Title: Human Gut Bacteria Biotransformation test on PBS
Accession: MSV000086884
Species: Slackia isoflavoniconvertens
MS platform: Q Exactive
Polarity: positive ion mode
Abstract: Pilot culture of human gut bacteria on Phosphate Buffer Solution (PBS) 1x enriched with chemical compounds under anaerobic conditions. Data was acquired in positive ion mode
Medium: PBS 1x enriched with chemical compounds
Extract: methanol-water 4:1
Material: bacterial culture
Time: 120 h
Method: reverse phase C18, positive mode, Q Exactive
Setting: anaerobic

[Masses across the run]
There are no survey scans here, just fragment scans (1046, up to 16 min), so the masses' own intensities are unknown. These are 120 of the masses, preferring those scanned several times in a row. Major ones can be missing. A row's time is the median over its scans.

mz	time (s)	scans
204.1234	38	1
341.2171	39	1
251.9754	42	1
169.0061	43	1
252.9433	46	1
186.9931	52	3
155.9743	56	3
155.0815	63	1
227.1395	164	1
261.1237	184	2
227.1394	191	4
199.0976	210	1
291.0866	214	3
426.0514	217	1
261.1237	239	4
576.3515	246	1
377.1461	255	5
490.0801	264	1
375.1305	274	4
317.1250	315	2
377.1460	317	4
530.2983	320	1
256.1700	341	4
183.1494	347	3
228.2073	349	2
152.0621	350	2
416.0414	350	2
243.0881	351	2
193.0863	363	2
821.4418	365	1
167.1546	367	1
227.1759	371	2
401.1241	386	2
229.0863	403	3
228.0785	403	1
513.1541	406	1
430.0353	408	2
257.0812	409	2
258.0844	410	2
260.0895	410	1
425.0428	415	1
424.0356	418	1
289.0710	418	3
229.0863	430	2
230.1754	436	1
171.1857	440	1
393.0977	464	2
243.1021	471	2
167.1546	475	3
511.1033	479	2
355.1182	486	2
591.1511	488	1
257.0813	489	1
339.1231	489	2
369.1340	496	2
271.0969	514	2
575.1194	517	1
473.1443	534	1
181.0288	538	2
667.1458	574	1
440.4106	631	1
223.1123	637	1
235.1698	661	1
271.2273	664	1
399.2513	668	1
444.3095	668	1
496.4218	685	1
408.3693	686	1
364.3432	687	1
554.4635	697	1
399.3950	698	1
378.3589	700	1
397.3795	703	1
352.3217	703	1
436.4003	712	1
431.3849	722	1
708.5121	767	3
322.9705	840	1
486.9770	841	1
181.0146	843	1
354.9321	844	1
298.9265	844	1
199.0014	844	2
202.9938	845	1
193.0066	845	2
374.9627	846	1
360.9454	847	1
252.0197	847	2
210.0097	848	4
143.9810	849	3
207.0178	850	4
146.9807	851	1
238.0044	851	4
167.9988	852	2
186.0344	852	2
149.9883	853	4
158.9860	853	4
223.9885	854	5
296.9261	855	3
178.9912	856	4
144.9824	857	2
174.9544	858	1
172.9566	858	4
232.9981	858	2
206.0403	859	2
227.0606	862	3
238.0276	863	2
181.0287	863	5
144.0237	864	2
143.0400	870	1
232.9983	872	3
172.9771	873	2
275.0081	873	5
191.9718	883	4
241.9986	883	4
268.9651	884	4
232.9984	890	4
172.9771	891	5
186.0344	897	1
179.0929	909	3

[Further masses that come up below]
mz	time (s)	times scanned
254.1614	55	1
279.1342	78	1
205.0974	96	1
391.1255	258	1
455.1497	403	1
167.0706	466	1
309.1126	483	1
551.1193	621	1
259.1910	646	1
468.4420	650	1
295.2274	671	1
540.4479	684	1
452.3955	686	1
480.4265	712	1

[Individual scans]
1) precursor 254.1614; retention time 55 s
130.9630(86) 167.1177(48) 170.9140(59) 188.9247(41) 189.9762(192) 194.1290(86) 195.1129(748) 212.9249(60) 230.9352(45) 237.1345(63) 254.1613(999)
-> [M+H]+ of C11H19N5O2; a weak lead is Verpacamide A, NC(N)=NCCCC1NC(=O)C2CCCN2C1=O or something close to it. Confidence 0.69.
Annotated peaks: 167.1177: C9H15N2O+ (C2H5N3O lost); 194.1290: C10H16N3O+ (CH4N2O lost); 195.1129: C10H15N2O2+ (CH5N3 lost); 237.1345: C11H17N4O2+ (NH3 lost); 254.1613: C11H20N5O2+ (precursor)

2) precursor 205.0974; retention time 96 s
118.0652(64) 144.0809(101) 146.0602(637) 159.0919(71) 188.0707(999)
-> Neutral formula C11H12N2O2 ([M+H]+); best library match Tryptophan, SMILES NC(Cc1c[nH]c2ccccc12)C(=O)O. Ambiguous: O=C(O)CNCc1c[nH]c2ccccc12 fits too.
Annotated peaks: 118.0652: C8H8N+ (C3H5NO2 lost); 144.0809: C10H10N+ (CH3NO2 lost); 146.0602: C9H8NO+ (C2H5NO lost); 159.0919: C10H11N2+ (CH2O2 lost); 188.0707: C11H10NO2+ (NH3 lost)

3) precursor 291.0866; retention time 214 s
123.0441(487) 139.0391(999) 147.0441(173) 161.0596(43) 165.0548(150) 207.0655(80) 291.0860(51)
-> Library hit: epicatechin; C15H14O6; [M+H]+; Oc1cc(O)c2c(c1)OC(c1ccc(O)c(O)c1)C(O)C2. The spectrum does not separate it from 3`,4,4`,5,7-Pentahydroxyflavan (Oc1cc(O)c2c(c1)OC(c1ccc(O)c(O)c1)CC2O).
Annotated peaks: 123.0441: C7H7O2+; 139.0391: C7H7O3+; 147.0441: C9H7O2+; 161.0596: C10H9O2+; 165.0548: C9H9O3+; 207.0655: C11H11O4+ (C4H4O2 lost); 291.0860: C15H15O6+ (precursor)

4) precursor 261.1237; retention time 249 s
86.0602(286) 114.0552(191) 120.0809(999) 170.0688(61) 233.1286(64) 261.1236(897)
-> [M+H]+ of C14H16N2O3. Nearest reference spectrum cyclo(Phe-4-Hyp), O=C1NC(Cc2ccccc2)C(=O)N2CC(O)CC12; the fit is partial, so an isomer is as likely.
Annotated peaks: 114.0552: C5H8NO2+; 120.0809: C8H10N+; 233.1286: C13H17N2O2+ (CO lost); 261.1236: C14H17N2O3+ (precursor)

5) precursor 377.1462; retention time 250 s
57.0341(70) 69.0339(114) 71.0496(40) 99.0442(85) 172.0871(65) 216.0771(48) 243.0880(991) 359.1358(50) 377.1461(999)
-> [M+H]+, C17H20N4O6, Cc1cc2nc3c(=O)[nH]c(=O)nc-3n(CC(O)C(O)C(O)CO)c2cc1C, Riboflavin [level 2].
Annotated peaks: 57.0341: C3H5O+; 69.0339: C4H5O+; 71.0496: C4H7O+; 99.0442: C5H7O2+; 172.0871: C10H10N3+; 216.0771: C11H10N3O2+; 243.0880: C12H11N4O2+ from *n1c2nc(=O)[nH]c(=O)c-2nc2cc(C)c(C)cc21; 359.1358: C17H19N4O5+ (H2O lost); 377.1461: C17H21N4O6+ (precursor)

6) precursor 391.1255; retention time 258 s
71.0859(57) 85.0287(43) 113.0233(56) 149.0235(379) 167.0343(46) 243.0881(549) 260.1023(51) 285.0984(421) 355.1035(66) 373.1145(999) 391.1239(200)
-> Tentatively Cc1cc2nc3c(=O)[nH]c(=O)nc-3n(CC(O)C(O)C(O)C(=O)O)c2cc1C (C17H18N4O7, [M+H]+). Confidence 0.61. Likely class: Pteridines and derivatives.
Annotated peaks: 71.0859: C5H11+; 85.0287: C4H5O2+; 113.0233: C5H5O3+; 149.0235: C8H5O3+; 167.0343: C8H7O4+; 243.0881: C12H11N4O2+; 260.1023: C13H14N3O3+; 285.0984: C14H13N4O3+; 355.1035: C17H15N4O5+ (2 H2O lost); 373.1145: C17H17N4O6+ (H2O lost); 391.1239: C17H19N4O7+ (precursor)
Structure candidates for C17H18N4O7 [M+H]+, most likely first: Cc1cc2nc3c(=O)[nH]c(=O)nc-3n(CC(O)C(O)C(O)C(=O)O)c2cc1C, p=61%; none of these, p=39%

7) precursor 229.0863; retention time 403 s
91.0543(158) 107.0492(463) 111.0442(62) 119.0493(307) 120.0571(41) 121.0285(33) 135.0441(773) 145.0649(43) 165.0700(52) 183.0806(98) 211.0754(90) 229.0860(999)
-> [M+H]+ of C14H12O3, probably O=C1C=C(C=Cc2ccc(O)cc2)C=C(O)C1. Confidence 0.75. Likely class: Stilbenes.
Annotated peaks: 91.0543: C7H7+ benzyl/tropylium; 107.0492: C7H7O+; 111.0442: C6H7O2+ from *C1=CC(=O)CC(O)=C1; 119.0493: C8H7O+ from *C=Cc1ccc(O)cc1; 121.0285: C7H5O2+; 135.0441: C8H7O2+ from *C=CC1=CC(=O)CC(O)=C1; 145.0649: C10H9O+ (C4H4O2 lost); 165.0700: C13H9+ (CH2O2 + H2O lost); 183.0806: C13H11O+ (CH2O2 lost); 211.0754: C14H11O2+ (H2O lost); 229.0860: C14H13O3+ (precursor)
Structure candidates for C14H12O3 [M+H]+, most likely first: O=C1C=C(C=Cc2ccc(O)cc2)C=C(O)C1, p=75%; none of these, p=25%

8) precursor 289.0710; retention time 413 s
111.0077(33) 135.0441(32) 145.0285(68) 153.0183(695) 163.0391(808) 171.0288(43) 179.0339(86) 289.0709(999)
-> Likely Eriodictyol, O=C1CC(c2ccc(O)c(O)c2)Oc2cc(O)cc(O)c21 or a close isomer (C15H12O6, [M+H]+). Confidence 0.89.
Annotated peaks: 111.0077: C5H3O3+; 135.0441: C8H7O2+; 145.0285: C9H5O2+; 153.0183: C7H5O4+; 163.0391: C9H7O3+; 171.0288: C7H7O5+; 179.0339: C9H7O4+; 289.0709: C15H13O6+ (precursor)
Structure candidates for C15H12O6 [M+H]+, most likely first: Eriodictyol, O=C1CC(c2ccc(O)c(O)c2)Oc2cc(O)cc(O)c21, p=47%; 2',3,4,4',6'-pentahydroxychalcone, O=C(C=Cc1ccc(O)c(O)c1)c1c(O)cc(O)cc1O, p=22%; none of these, p=31%

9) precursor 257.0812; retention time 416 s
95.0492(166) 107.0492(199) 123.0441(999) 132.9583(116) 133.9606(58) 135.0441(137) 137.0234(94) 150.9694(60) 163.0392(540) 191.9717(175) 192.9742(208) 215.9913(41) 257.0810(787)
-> [M+H]+ of C15H12O4, probably Dihydrodaidzein, O=C1c2ccc(O)cc2OCC1c1ccc(O)cc1. Confidence 0.85. Likely class: Isoflavonoids.
Annotated peaks: 95.0492: C6H7O+ from *c1ccc(O)cc1; 107.0492: C7H7O+; 123.0441: C7H7O2+; 135.0441: C8H7O2+; 137.0234: C7H5O3+; 163.0392: C9H7O3+ from *C1COc2cc(O)ccc2C1=O; 257.0810: C15H13O4+ (precursor)
Structure candidates for C15H12O4 [M+H]+, most likely first: Dihydrodaidzein, O=C1c2ccc(O)cc2OCC1c1ccc(O)cc1, p=85%; 4,6-dihydroxy-2-(4-hydroxyphenyl)-2,3-dihydroinden-1-one, O=C1c2cc(O)cc(O)c2CC1c1ccc(O)cc1, p=3%; none of these, p=12%

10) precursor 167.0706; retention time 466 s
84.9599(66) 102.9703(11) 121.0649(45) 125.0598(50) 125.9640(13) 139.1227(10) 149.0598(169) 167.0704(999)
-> [M+H]+ of C9H10O3, probably Paeonol, COc1ccc(C(C)=O)c(O)c1. Confidence 0.80.
Annotated peaks: 121.0649: C8H9O+ (CH2O2 lost); 125.0598: C7H9O2+ (C2H2O lost); 149.0598: C9H9O2+ (H2O lost); 167.0704: C9H11O3+ (precursor)
Structure candidates for C9H10O3 [M+H]+, most likely first: Paeonol, COc1ccc(C(C)=O)c(O)c1, p=80%; 2'-Hydroxy-5'-methoxyacetophenone, COc1ccc(O)c(C(C)=O)c1, p=5%; COc1cccc(O)c1C(C)=O, p=3%; none of these, p=12%

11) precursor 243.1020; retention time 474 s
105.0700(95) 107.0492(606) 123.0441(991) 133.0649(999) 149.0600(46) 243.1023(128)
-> Equol, C15H14O3, [M+H]+, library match (level 2). SMILES Oc1ccc(C2COc3cc(O)ccc3C2)cc1.
Annotated peaks: 105.0700: C8H9+; 107.0492: C7H7O+ hydroxybenzyl; 123.0441: C7H7O2+; 133.0649: C9H9O+; 149.0600: C9H9O2+ from *C1COc2cc(O)ccc2C1; 243.1023: C15H15O3+ (precursor)

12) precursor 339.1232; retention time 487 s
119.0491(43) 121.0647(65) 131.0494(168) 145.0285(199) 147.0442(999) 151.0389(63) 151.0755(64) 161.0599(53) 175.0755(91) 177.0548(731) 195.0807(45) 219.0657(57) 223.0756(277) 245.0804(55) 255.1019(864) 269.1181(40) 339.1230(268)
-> C20H18O5, seen as [M+H]+. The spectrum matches Demethoxycurcumin, COc1cc(C=CC(=O)CC(=O)C=Cc2ccc(O)cc2)ccc1O (MSI level 2). No standard was run, so an isomer is possible.
Annotated peaks: 119.0491: C8H7O+ from *C=Cc1ccc(O)cc1; 121.0647: C8H9O+ from *C=Cc1ccc(O)cc1; 131.0494: C9H7O+; 145.0285: C9H5O2+; 147.0442: C9H7O2+ coumaroyl acylium; 151.0389: C8H7O3+; 151.0755: C9H11O2+; 161.0599: C10H9O2+ from *CC(=O)C=Cc1ccc(O)cc1; 175.0755: C11H11O2+; 177.0548: C10H9O3+ feruloyl acylium; 195.0807: C14H11O+; 219.0657: C12H11O4+ from *C(=O)CC(=O)C=Cc1ccc(O)c(OC)c1; 223.0756: C15H11O2+; 255.1019: C16H15O3+ (C4H4O2 lost); 269.1181: C17H17O3+ (C3H2O2 lost); 339.1230: C20H19O5+ (precursor)

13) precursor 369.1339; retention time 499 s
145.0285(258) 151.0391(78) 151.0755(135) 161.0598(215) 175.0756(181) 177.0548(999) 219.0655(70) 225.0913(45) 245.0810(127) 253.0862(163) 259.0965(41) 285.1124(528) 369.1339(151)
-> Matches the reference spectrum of curcumin. Formula C21H20O6, ion [M+H]+, structure COc1cc(C=CC(=O)CC(=O)C=Cc2ccc(O)c(OC)c2)ccc1O. Alternative with the same formula: COc1ccc(C=CC(=O)CC(=O)C=Cc2cccc(O)c2OC)cc1O.
Annotated peaks: 145.0285: C9H5O2+; 151.0391: C8H7O3+; 151.0755: C9H11O2+; 161.0598: C10H9O2+; 175.0756: C11H11O2+; 177.0548: C10H9O3+; 219.0655: C12H11O4+; 225.0913: C15H13O2+; 245.0810: C14H13O4+; 253.0862: C16H13O3+; 259.0965: C15H15O4+; 285.1124: C17H17O4+ (C4H4O2 lost); 369.1339: C21H21O6+ (precursor)

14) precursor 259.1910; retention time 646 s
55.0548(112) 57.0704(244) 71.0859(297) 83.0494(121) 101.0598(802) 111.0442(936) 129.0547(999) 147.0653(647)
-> Likely Mono(2-ethylhexyl) adipate, CCCCC(CC)COC(=O)CCCCC(=O)O or a close isomer (C14H26O4, [M+H]+). Confidence 0.83.
Annotated peaks: 55.0548: C4H7+; 57.0704: C4H9+; 71.0859: C5H11+; 83.0494: C5H7O+; 101.0598: C5H9O2+; 111.0442: C6H7O2+; 129.0547: C6H9O3+; 147.0653: C6H11O4+
Structure candidates for C14H26O4 [M+H]+, most likely first: Mono(2-ethylhexyl) adipate, CCCCC(CC)COC(=O)CCCCC(=O)O, p=40%; Diisobutyl adipate, CC(C)COC(=O)CCCCC(=O)OCC(C)C, p=4%; none of these, p=56%

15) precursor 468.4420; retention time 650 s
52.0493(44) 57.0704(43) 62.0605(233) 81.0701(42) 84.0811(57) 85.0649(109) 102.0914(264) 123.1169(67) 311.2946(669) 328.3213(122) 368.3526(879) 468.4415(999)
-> Likely CCCCCCCCCCCCCCCCCC(=O)OCCN1C(C)(C)CC(O)CC1(C)C or a close isomer (C29H57NO3, [M+H]+). Confidence 0.72.
Annotated peaks: 57.0704: C4H9+; 62.0605: C2H8NO+; 81.0701: C6H9+; 84.0811: C5H10N+; 85.0649: C5H9O+; 102.0914: C5H12NO+; 123.1169: C9H15+; 311.2946: C20H39O2+; 328.3213: C20H42NO2+; 368.3526: C23H46NO2+; 468.4415: C29H58NO3+ (precursor)

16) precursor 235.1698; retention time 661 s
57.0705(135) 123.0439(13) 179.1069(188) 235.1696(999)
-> [M+H]+ of C15H22O2, probably 3,5-Ditert-butyl-4-hydroxybenzaldehyde, CC(C)(C)c1cc(C=O)cc(C(C)(C)C)c1O. Confidence 0.88.
Annotated peaks: 57.0705: C4H9+ from *C(C)(C)C; 123.0439: C7H7O2+; 179.1069: C11H15O2+ from *c1cc(C=O)cc(C(C)(C)C)c1O; 235.1696: C15H23O2+ (precursor)
Structure candidates for C15H22O2 [M+H]+, most likely first: 3,5-Ditert-butyl-4-hydroxybenzaldehyde, CC(C)(C)c1cc(C=O)cc(C(C)(C)C)c1O, p=88%; 3,5-Di-tert-butylsalicylaldehyde, CC(C)(C)c1cc(C=O)c(O)c(C(C)(C)C)c1, p=6%; none of these, p=6%

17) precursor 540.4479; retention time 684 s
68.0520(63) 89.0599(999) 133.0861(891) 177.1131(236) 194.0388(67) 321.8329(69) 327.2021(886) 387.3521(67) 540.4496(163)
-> [M+NH4]+ of C28H58O8; a weak lead is CCCCCCCCCCCCCCOCCOCCOCCOCCOCCOCCOCCO or something close to it. Confidence 0.60.
Annotated peaks: 327.2021: C14H31O8+; 540.4496: C28H62NO8+ (precursor)

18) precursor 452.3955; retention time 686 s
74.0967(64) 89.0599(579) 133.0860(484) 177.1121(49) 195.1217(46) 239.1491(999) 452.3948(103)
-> Likely CCCCCCCCCCCCCCOCCOCCOCCOCCOCCO or a close isomer (C24H50O6, [M+NH4]+). Confidence 0.74. Likely class: Organooxygen compounds.
Annotated peaks: 239.1491: C10H23O6+; 452.3948: C24H54NO6+ (precursor)

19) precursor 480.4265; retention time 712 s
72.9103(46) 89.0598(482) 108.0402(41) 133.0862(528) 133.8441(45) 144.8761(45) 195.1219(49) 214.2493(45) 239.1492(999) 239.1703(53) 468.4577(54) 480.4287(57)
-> [M+NH4]+ of C26H54O6; a weak lead is 2-[2-[2-[2-(2-hexadecoxyethoxy)ethoxy]ethoxy]ethoxy]ethanol, CCCCCCCCCCCCCCCCOCCOCCOCCOCCOCCO or something close to it. Confidence 0.54. Likely class: Organooxygen compounds.
Annotated peaks: 239.1492: C10H23O6+; 480.4287: C26H58NO6+ (precursor)

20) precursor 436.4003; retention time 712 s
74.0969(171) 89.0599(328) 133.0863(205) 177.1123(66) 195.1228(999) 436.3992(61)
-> [M+NH4]+ of C24H50O5; a weak lead is 2-[2-[2-(2-hexadecoxyethoxy)ethoxy]ethoxy]ethanol, CCCCCCCCCCCCCCCCOCCOCCOCCOCCO or something close to it. Confidence 0.52. Likely class: Organooxygen compounds.
Annotated peaks: 195.1228: C8H19O5+; 436.3992: C24H54NO5+ (precursor)

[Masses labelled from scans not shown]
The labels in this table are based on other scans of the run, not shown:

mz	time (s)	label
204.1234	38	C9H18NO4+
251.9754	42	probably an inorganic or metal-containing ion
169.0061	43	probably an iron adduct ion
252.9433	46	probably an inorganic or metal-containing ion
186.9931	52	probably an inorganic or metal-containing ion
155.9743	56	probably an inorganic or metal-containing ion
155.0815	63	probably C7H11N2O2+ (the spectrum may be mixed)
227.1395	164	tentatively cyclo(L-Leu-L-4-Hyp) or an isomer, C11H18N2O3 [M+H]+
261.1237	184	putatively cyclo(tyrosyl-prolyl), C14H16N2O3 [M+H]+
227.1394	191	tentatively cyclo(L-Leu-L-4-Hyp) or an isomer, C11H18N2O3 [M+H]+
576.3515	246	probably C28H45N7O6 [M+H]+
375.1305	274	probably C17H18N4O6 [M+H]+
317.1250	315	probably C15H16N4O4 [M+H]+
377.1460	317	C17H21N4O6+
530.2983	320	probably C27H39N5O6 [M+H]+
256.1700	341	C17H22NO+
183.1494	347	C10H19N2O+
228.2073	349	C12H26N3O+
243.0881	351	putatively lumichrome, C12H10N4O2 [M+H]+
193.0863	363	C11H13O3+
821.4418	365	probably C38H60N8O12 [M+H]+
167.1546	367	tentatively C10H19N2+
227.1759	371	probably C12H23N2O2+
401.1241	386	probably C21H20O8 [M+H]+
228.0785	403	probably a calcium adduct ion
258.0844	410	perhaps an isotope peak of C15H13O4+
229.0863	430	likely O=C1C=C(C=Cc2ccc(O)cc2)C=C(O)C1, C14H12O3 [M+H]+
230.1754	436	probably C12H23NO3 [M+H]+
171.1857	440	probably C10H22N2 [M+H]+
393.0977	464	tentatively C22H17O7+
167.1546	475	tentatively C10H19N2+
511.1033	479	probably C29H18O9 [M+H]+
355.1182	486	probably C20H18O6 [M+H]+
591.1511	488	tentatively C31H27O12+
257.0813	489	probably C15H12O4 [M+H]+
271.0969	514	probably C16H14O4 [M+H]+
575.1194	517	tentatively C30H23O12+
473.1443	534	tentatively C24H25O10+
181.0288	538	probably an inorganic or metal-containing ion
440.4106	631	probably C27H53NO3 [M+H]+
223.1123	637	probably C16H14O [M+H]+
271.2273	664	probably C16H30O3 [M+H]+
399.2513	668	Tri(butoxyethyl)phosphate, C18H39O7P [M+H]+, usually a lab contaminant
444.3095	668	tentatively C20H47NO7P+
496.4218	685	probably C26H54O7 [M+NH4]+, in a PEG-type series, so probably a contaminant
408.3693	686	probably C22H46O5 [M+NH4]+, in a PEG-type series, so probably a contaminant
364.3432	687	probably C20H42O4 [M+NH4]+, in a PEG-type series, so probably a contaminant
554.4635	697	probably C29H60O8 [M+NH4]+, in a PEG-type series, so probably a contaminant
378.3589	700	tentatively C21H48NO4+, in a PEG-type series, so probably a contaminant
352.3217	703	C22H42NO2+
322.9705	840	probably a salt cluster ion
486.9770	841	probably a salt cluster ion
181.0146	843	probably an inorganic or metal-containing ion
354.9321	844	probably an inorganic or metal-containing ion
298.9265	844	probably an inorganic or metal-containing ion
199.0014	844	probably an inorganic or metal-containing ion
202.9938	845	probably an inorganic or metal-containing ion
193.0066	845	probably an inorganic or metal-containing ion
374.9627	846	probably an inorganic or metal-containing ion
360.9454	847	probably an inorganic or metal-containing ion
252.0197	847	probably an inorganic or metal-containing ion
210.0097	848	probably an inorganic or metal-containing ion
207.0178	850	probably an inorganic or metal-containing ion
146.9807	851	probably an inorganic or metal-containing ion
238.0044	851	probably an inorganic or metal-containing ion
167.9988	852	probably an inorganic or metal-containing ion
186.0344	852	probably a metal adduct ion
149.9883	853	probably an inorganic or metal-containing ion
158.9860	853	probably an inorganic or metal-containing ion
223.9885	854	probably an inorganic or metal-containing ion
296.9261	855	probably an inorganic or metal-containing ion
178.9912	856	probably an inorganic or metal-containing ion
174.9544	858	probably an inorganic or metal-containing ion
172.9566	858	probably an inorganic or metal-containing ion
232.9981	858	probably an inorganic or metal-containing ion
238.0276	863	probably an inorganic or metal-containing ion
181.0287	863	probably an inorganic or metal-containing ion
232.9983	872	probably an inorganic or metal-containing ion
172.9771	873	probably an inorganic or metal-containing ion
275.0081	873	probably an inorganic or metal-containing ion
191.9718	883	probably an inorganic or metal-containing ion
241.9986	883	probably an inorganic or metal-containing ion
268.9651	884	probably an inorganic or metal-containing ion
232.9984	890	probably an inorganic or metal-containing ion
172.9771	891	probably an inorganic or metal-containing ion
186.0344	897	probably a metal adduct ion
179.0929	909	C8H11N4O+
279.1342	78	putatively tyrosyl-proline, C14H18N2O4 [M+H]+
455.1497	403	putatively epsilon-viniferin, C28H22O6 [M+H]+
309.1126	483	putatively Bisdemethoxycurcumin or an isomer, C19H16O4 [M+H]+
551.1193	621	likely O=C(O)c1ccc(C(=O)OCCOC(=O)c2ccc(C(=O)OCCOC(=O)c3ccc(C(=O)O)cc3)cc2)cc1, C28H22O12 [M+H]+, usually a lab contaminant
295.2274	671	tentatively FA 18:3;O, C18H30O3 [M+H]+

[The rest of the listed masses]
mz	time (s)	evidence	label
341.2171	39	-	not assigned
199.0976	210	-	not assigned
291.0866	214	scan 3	putatively epicatechin or an isomer, C15H14O6 [M+H]+
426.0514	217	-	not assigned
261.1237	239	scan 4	tentatively cyclo(Phe-4-Hyp) or an isomer, C14H16N2O3 [M+H]+
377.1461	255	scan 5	putatively Riboflavin, C17H20N4O6 [M+H]+
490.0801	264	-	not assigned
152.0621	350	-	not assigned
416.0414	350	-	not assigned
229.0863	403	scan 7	likely O=C1C=C(C=Cc2ccc(O)cc2)C=C(O)C1, C14H12O3 [M+H]+
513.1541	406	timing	probably [2M+H]+ of the molecule that gives 257.0812 (likely Dihydrodaidzein)
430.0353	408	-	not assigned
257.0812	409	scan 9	likely Dihydrodaidzein, C15H12O4 [M+H]+
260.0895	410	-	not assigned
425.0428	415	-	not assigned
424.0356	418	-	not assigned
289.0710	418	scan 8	likely Eriodictyol or an isomer, C15H12O6 [M+H]+
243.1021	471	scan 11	putatively Equol, C15H14O3 [M+H]+
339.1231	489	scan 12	putatively Demethoxycurcumin, C20H18O5 [M+H]+
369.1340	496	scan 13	putatively curcumin or an isomer, C21H20O6 [M+H]+
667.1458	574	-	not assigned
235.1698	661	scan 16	likely 3,5-Ditert-butyl-4-hydroxybenzaldehyde, C15H22O2 [M+H]+, usually a lab contaminant
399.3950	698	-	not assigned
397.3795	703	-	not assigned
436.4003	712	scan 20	tentatively 2-[2-[2-(2-hexadecoxyethoxy)ethoxy]ethoxy]ethanol or an isomer, C24H50O5 [M+NH4]+, usually a lab contaminant
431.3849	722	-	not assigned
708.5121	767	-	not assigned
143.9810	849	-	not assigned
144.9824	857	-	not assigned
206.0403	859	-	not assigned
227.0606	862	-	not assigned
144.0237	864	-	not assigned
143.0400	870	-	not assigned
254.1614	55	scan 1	tentatively Verpacamide A or an isomer, C11H19N5O2 [M+H]+
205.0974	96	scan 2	putatively Tryptophan or an isomer, C11H12N2O2 [M+H]+
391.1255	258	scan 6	tentatively Cc1cc2nc3c(=O)[nH]c(=O)nc-3n(CC(O)C(O)C(O)C(=O)O)c2cc1C, C17H18N4O7 [M+H]+
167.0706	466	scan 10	likely Paeonol, C9H10O3 [M+H]+
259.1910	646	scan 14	likely Mono(2-ethylhexyl) adipate or an isomer, C14H26O4 [M+H]+, usually a lab contaminant
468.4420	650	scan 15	likely CCCCCCCCCCCCCCCCCC(=O)OCCN1C(C)(C)CC(O)CC1(C)C or an isomer, C29H57NO3 [M+H]+, usually a lab contaminant
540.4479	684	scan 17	tentatively CCCCCCCCCCCCCCOCCOCCOCCOCCOCCOCCOCCO or an isomer, C28H58O8 [M+NH4]+, usually a lab contaminant
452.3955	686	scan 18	likely CCCCCCCCCCCCCCOCCOCCOCCOCCOCCO or an isomer, C24H50O6 [M+NH4]+, usually a lab contaminant
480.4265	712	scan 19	tentatively 2-[2-[2-[2-(2-hexadecoxyethoxy)ethoxy]ethoxy]ethoxy]ethanol or an isomer, C26H54O6 [M+NH4]+, usually a lab contaminant

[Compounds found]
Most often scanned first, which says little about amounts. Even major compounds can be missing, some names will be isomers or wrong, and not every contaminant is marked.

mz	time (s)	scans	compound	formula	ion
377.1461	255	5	putatively Riboflavin	C17H20N4O6	[M+H]+
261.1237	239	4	tentatively cyclo(Phe-4-Hyp) or an isomer	C14H16N2O3	[M+H]+
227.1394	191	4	tentatively cyclo(L-Leu-L-4-Hyp) or an isomer	C11H18N2O3	[M+H]+
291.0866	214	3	putatively epicatechin or an isomer	C15H14O6	[M+H]+
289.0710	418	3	likely Eriodictyol or an isomer	C15H12O6	[M+H]+
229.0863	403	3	likely O=C1C=C(C=Cc2ccc(O)cc2)C=C(O)C1	C14H12O3	[M+H]+
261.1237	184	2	putatively cyclo(tyrosyl-prolyl)	C14H16N2O3	[M+H]+
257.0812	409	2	likely Dihydrodaidzein	C15H12O4	[M+H]+
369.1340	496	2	putatively curcumin or an isomer	C21H20O6	[M+H]+
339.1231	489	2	putatively Demethoxycurcumin	C20H18O5	[M+H]+
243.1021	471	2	putatively Equol	C15H14O3	[M+H]+
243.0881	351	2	putatively lumichrome	C12H10N4O2	[M+H]+
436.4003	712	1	tentatively 2-[2-[2-(2-hexadecoxyethoxy)ethoxy]ethoxy]ethanol or an isomer, usually a lab contaminant	C24H50O5	[M+NH4]+
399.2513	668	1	Tri(butoxyethyl)phosphate, usually a lab contaminant	C18H39O7P	[M+H]+
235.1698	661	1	likely 3,5-Ditert-butyl-4-hydroxybenzaldehyde, usually a lab contaminant	C15H22O2	[M+H]+
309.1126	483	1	putatively Bisdemethoxycurcumin or an isomer	C19H16O4	[M+H]+
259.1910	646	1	likely Mono(2-ethylhexyl) adipate or an isomer, usually a lab contaminant	C14H26O4	[M+H]+
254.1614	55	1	tentatively Verpacamide A or an isomer	C11H19N5O2	[M+H]+
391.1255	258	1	tentatively Cc1cc2nc3c(=O)[nH]c(=O)nc-3n(CC(O)C(O)C(O)C(=O)O)c2cc1C	C17H18N4O7	[M+H]+
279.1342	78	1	putatively tyrosyl-proline	C14H18N2O4	[M+H]+
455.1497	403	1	putatively epsilon-viniferin	C28H22O6	[M+H]+
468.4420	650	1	likely CCCCCCCCCCCCCCCCCC(=O)OCCN1C(C)(C)CC(O)CC1(C)C or an isomer, usually a lab contaminant	C29H57NO3	[M+H]+
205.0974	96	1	putatively Tryptophan or an isomer	C11H12N2O2	[M+H]+
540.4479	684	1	tentatively CCCCCCCCCCCCCCOCCOCCOCCOCCOCCOCCOCCO or an isomer, usually a lab contaminant	C28H58O8	[M+NH4]+
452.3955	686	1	likely CCCCCCCCCCCCCCOCCOCCOCCOCCOCCO or an isomer, usually a lab contaminant	C24H50O6	[M+NH4]+
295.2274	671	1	tentatively FA 18:3;O	C18H30O3	[M+H]+
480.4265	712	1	tentatively 2-[2-[2-[2-(2-hexadecoxyethoxy)ethoxy]ethoxy]ethoxy]ethanol or an isomer, usually a lab contaminant	C26H54O6	[M+NH4]+
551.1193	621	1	likely O=C(O)c1ccc(C(=O)OCCOC(=O)c2ccc(C(=O)OCCOC(=O)c3ccc(C(=O)O)cc3)cc2)cc1, usually a lab contaminant	C28H22O12	[M+H]+
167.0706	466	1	likely Paeonol	C9H10O3	[M+H]+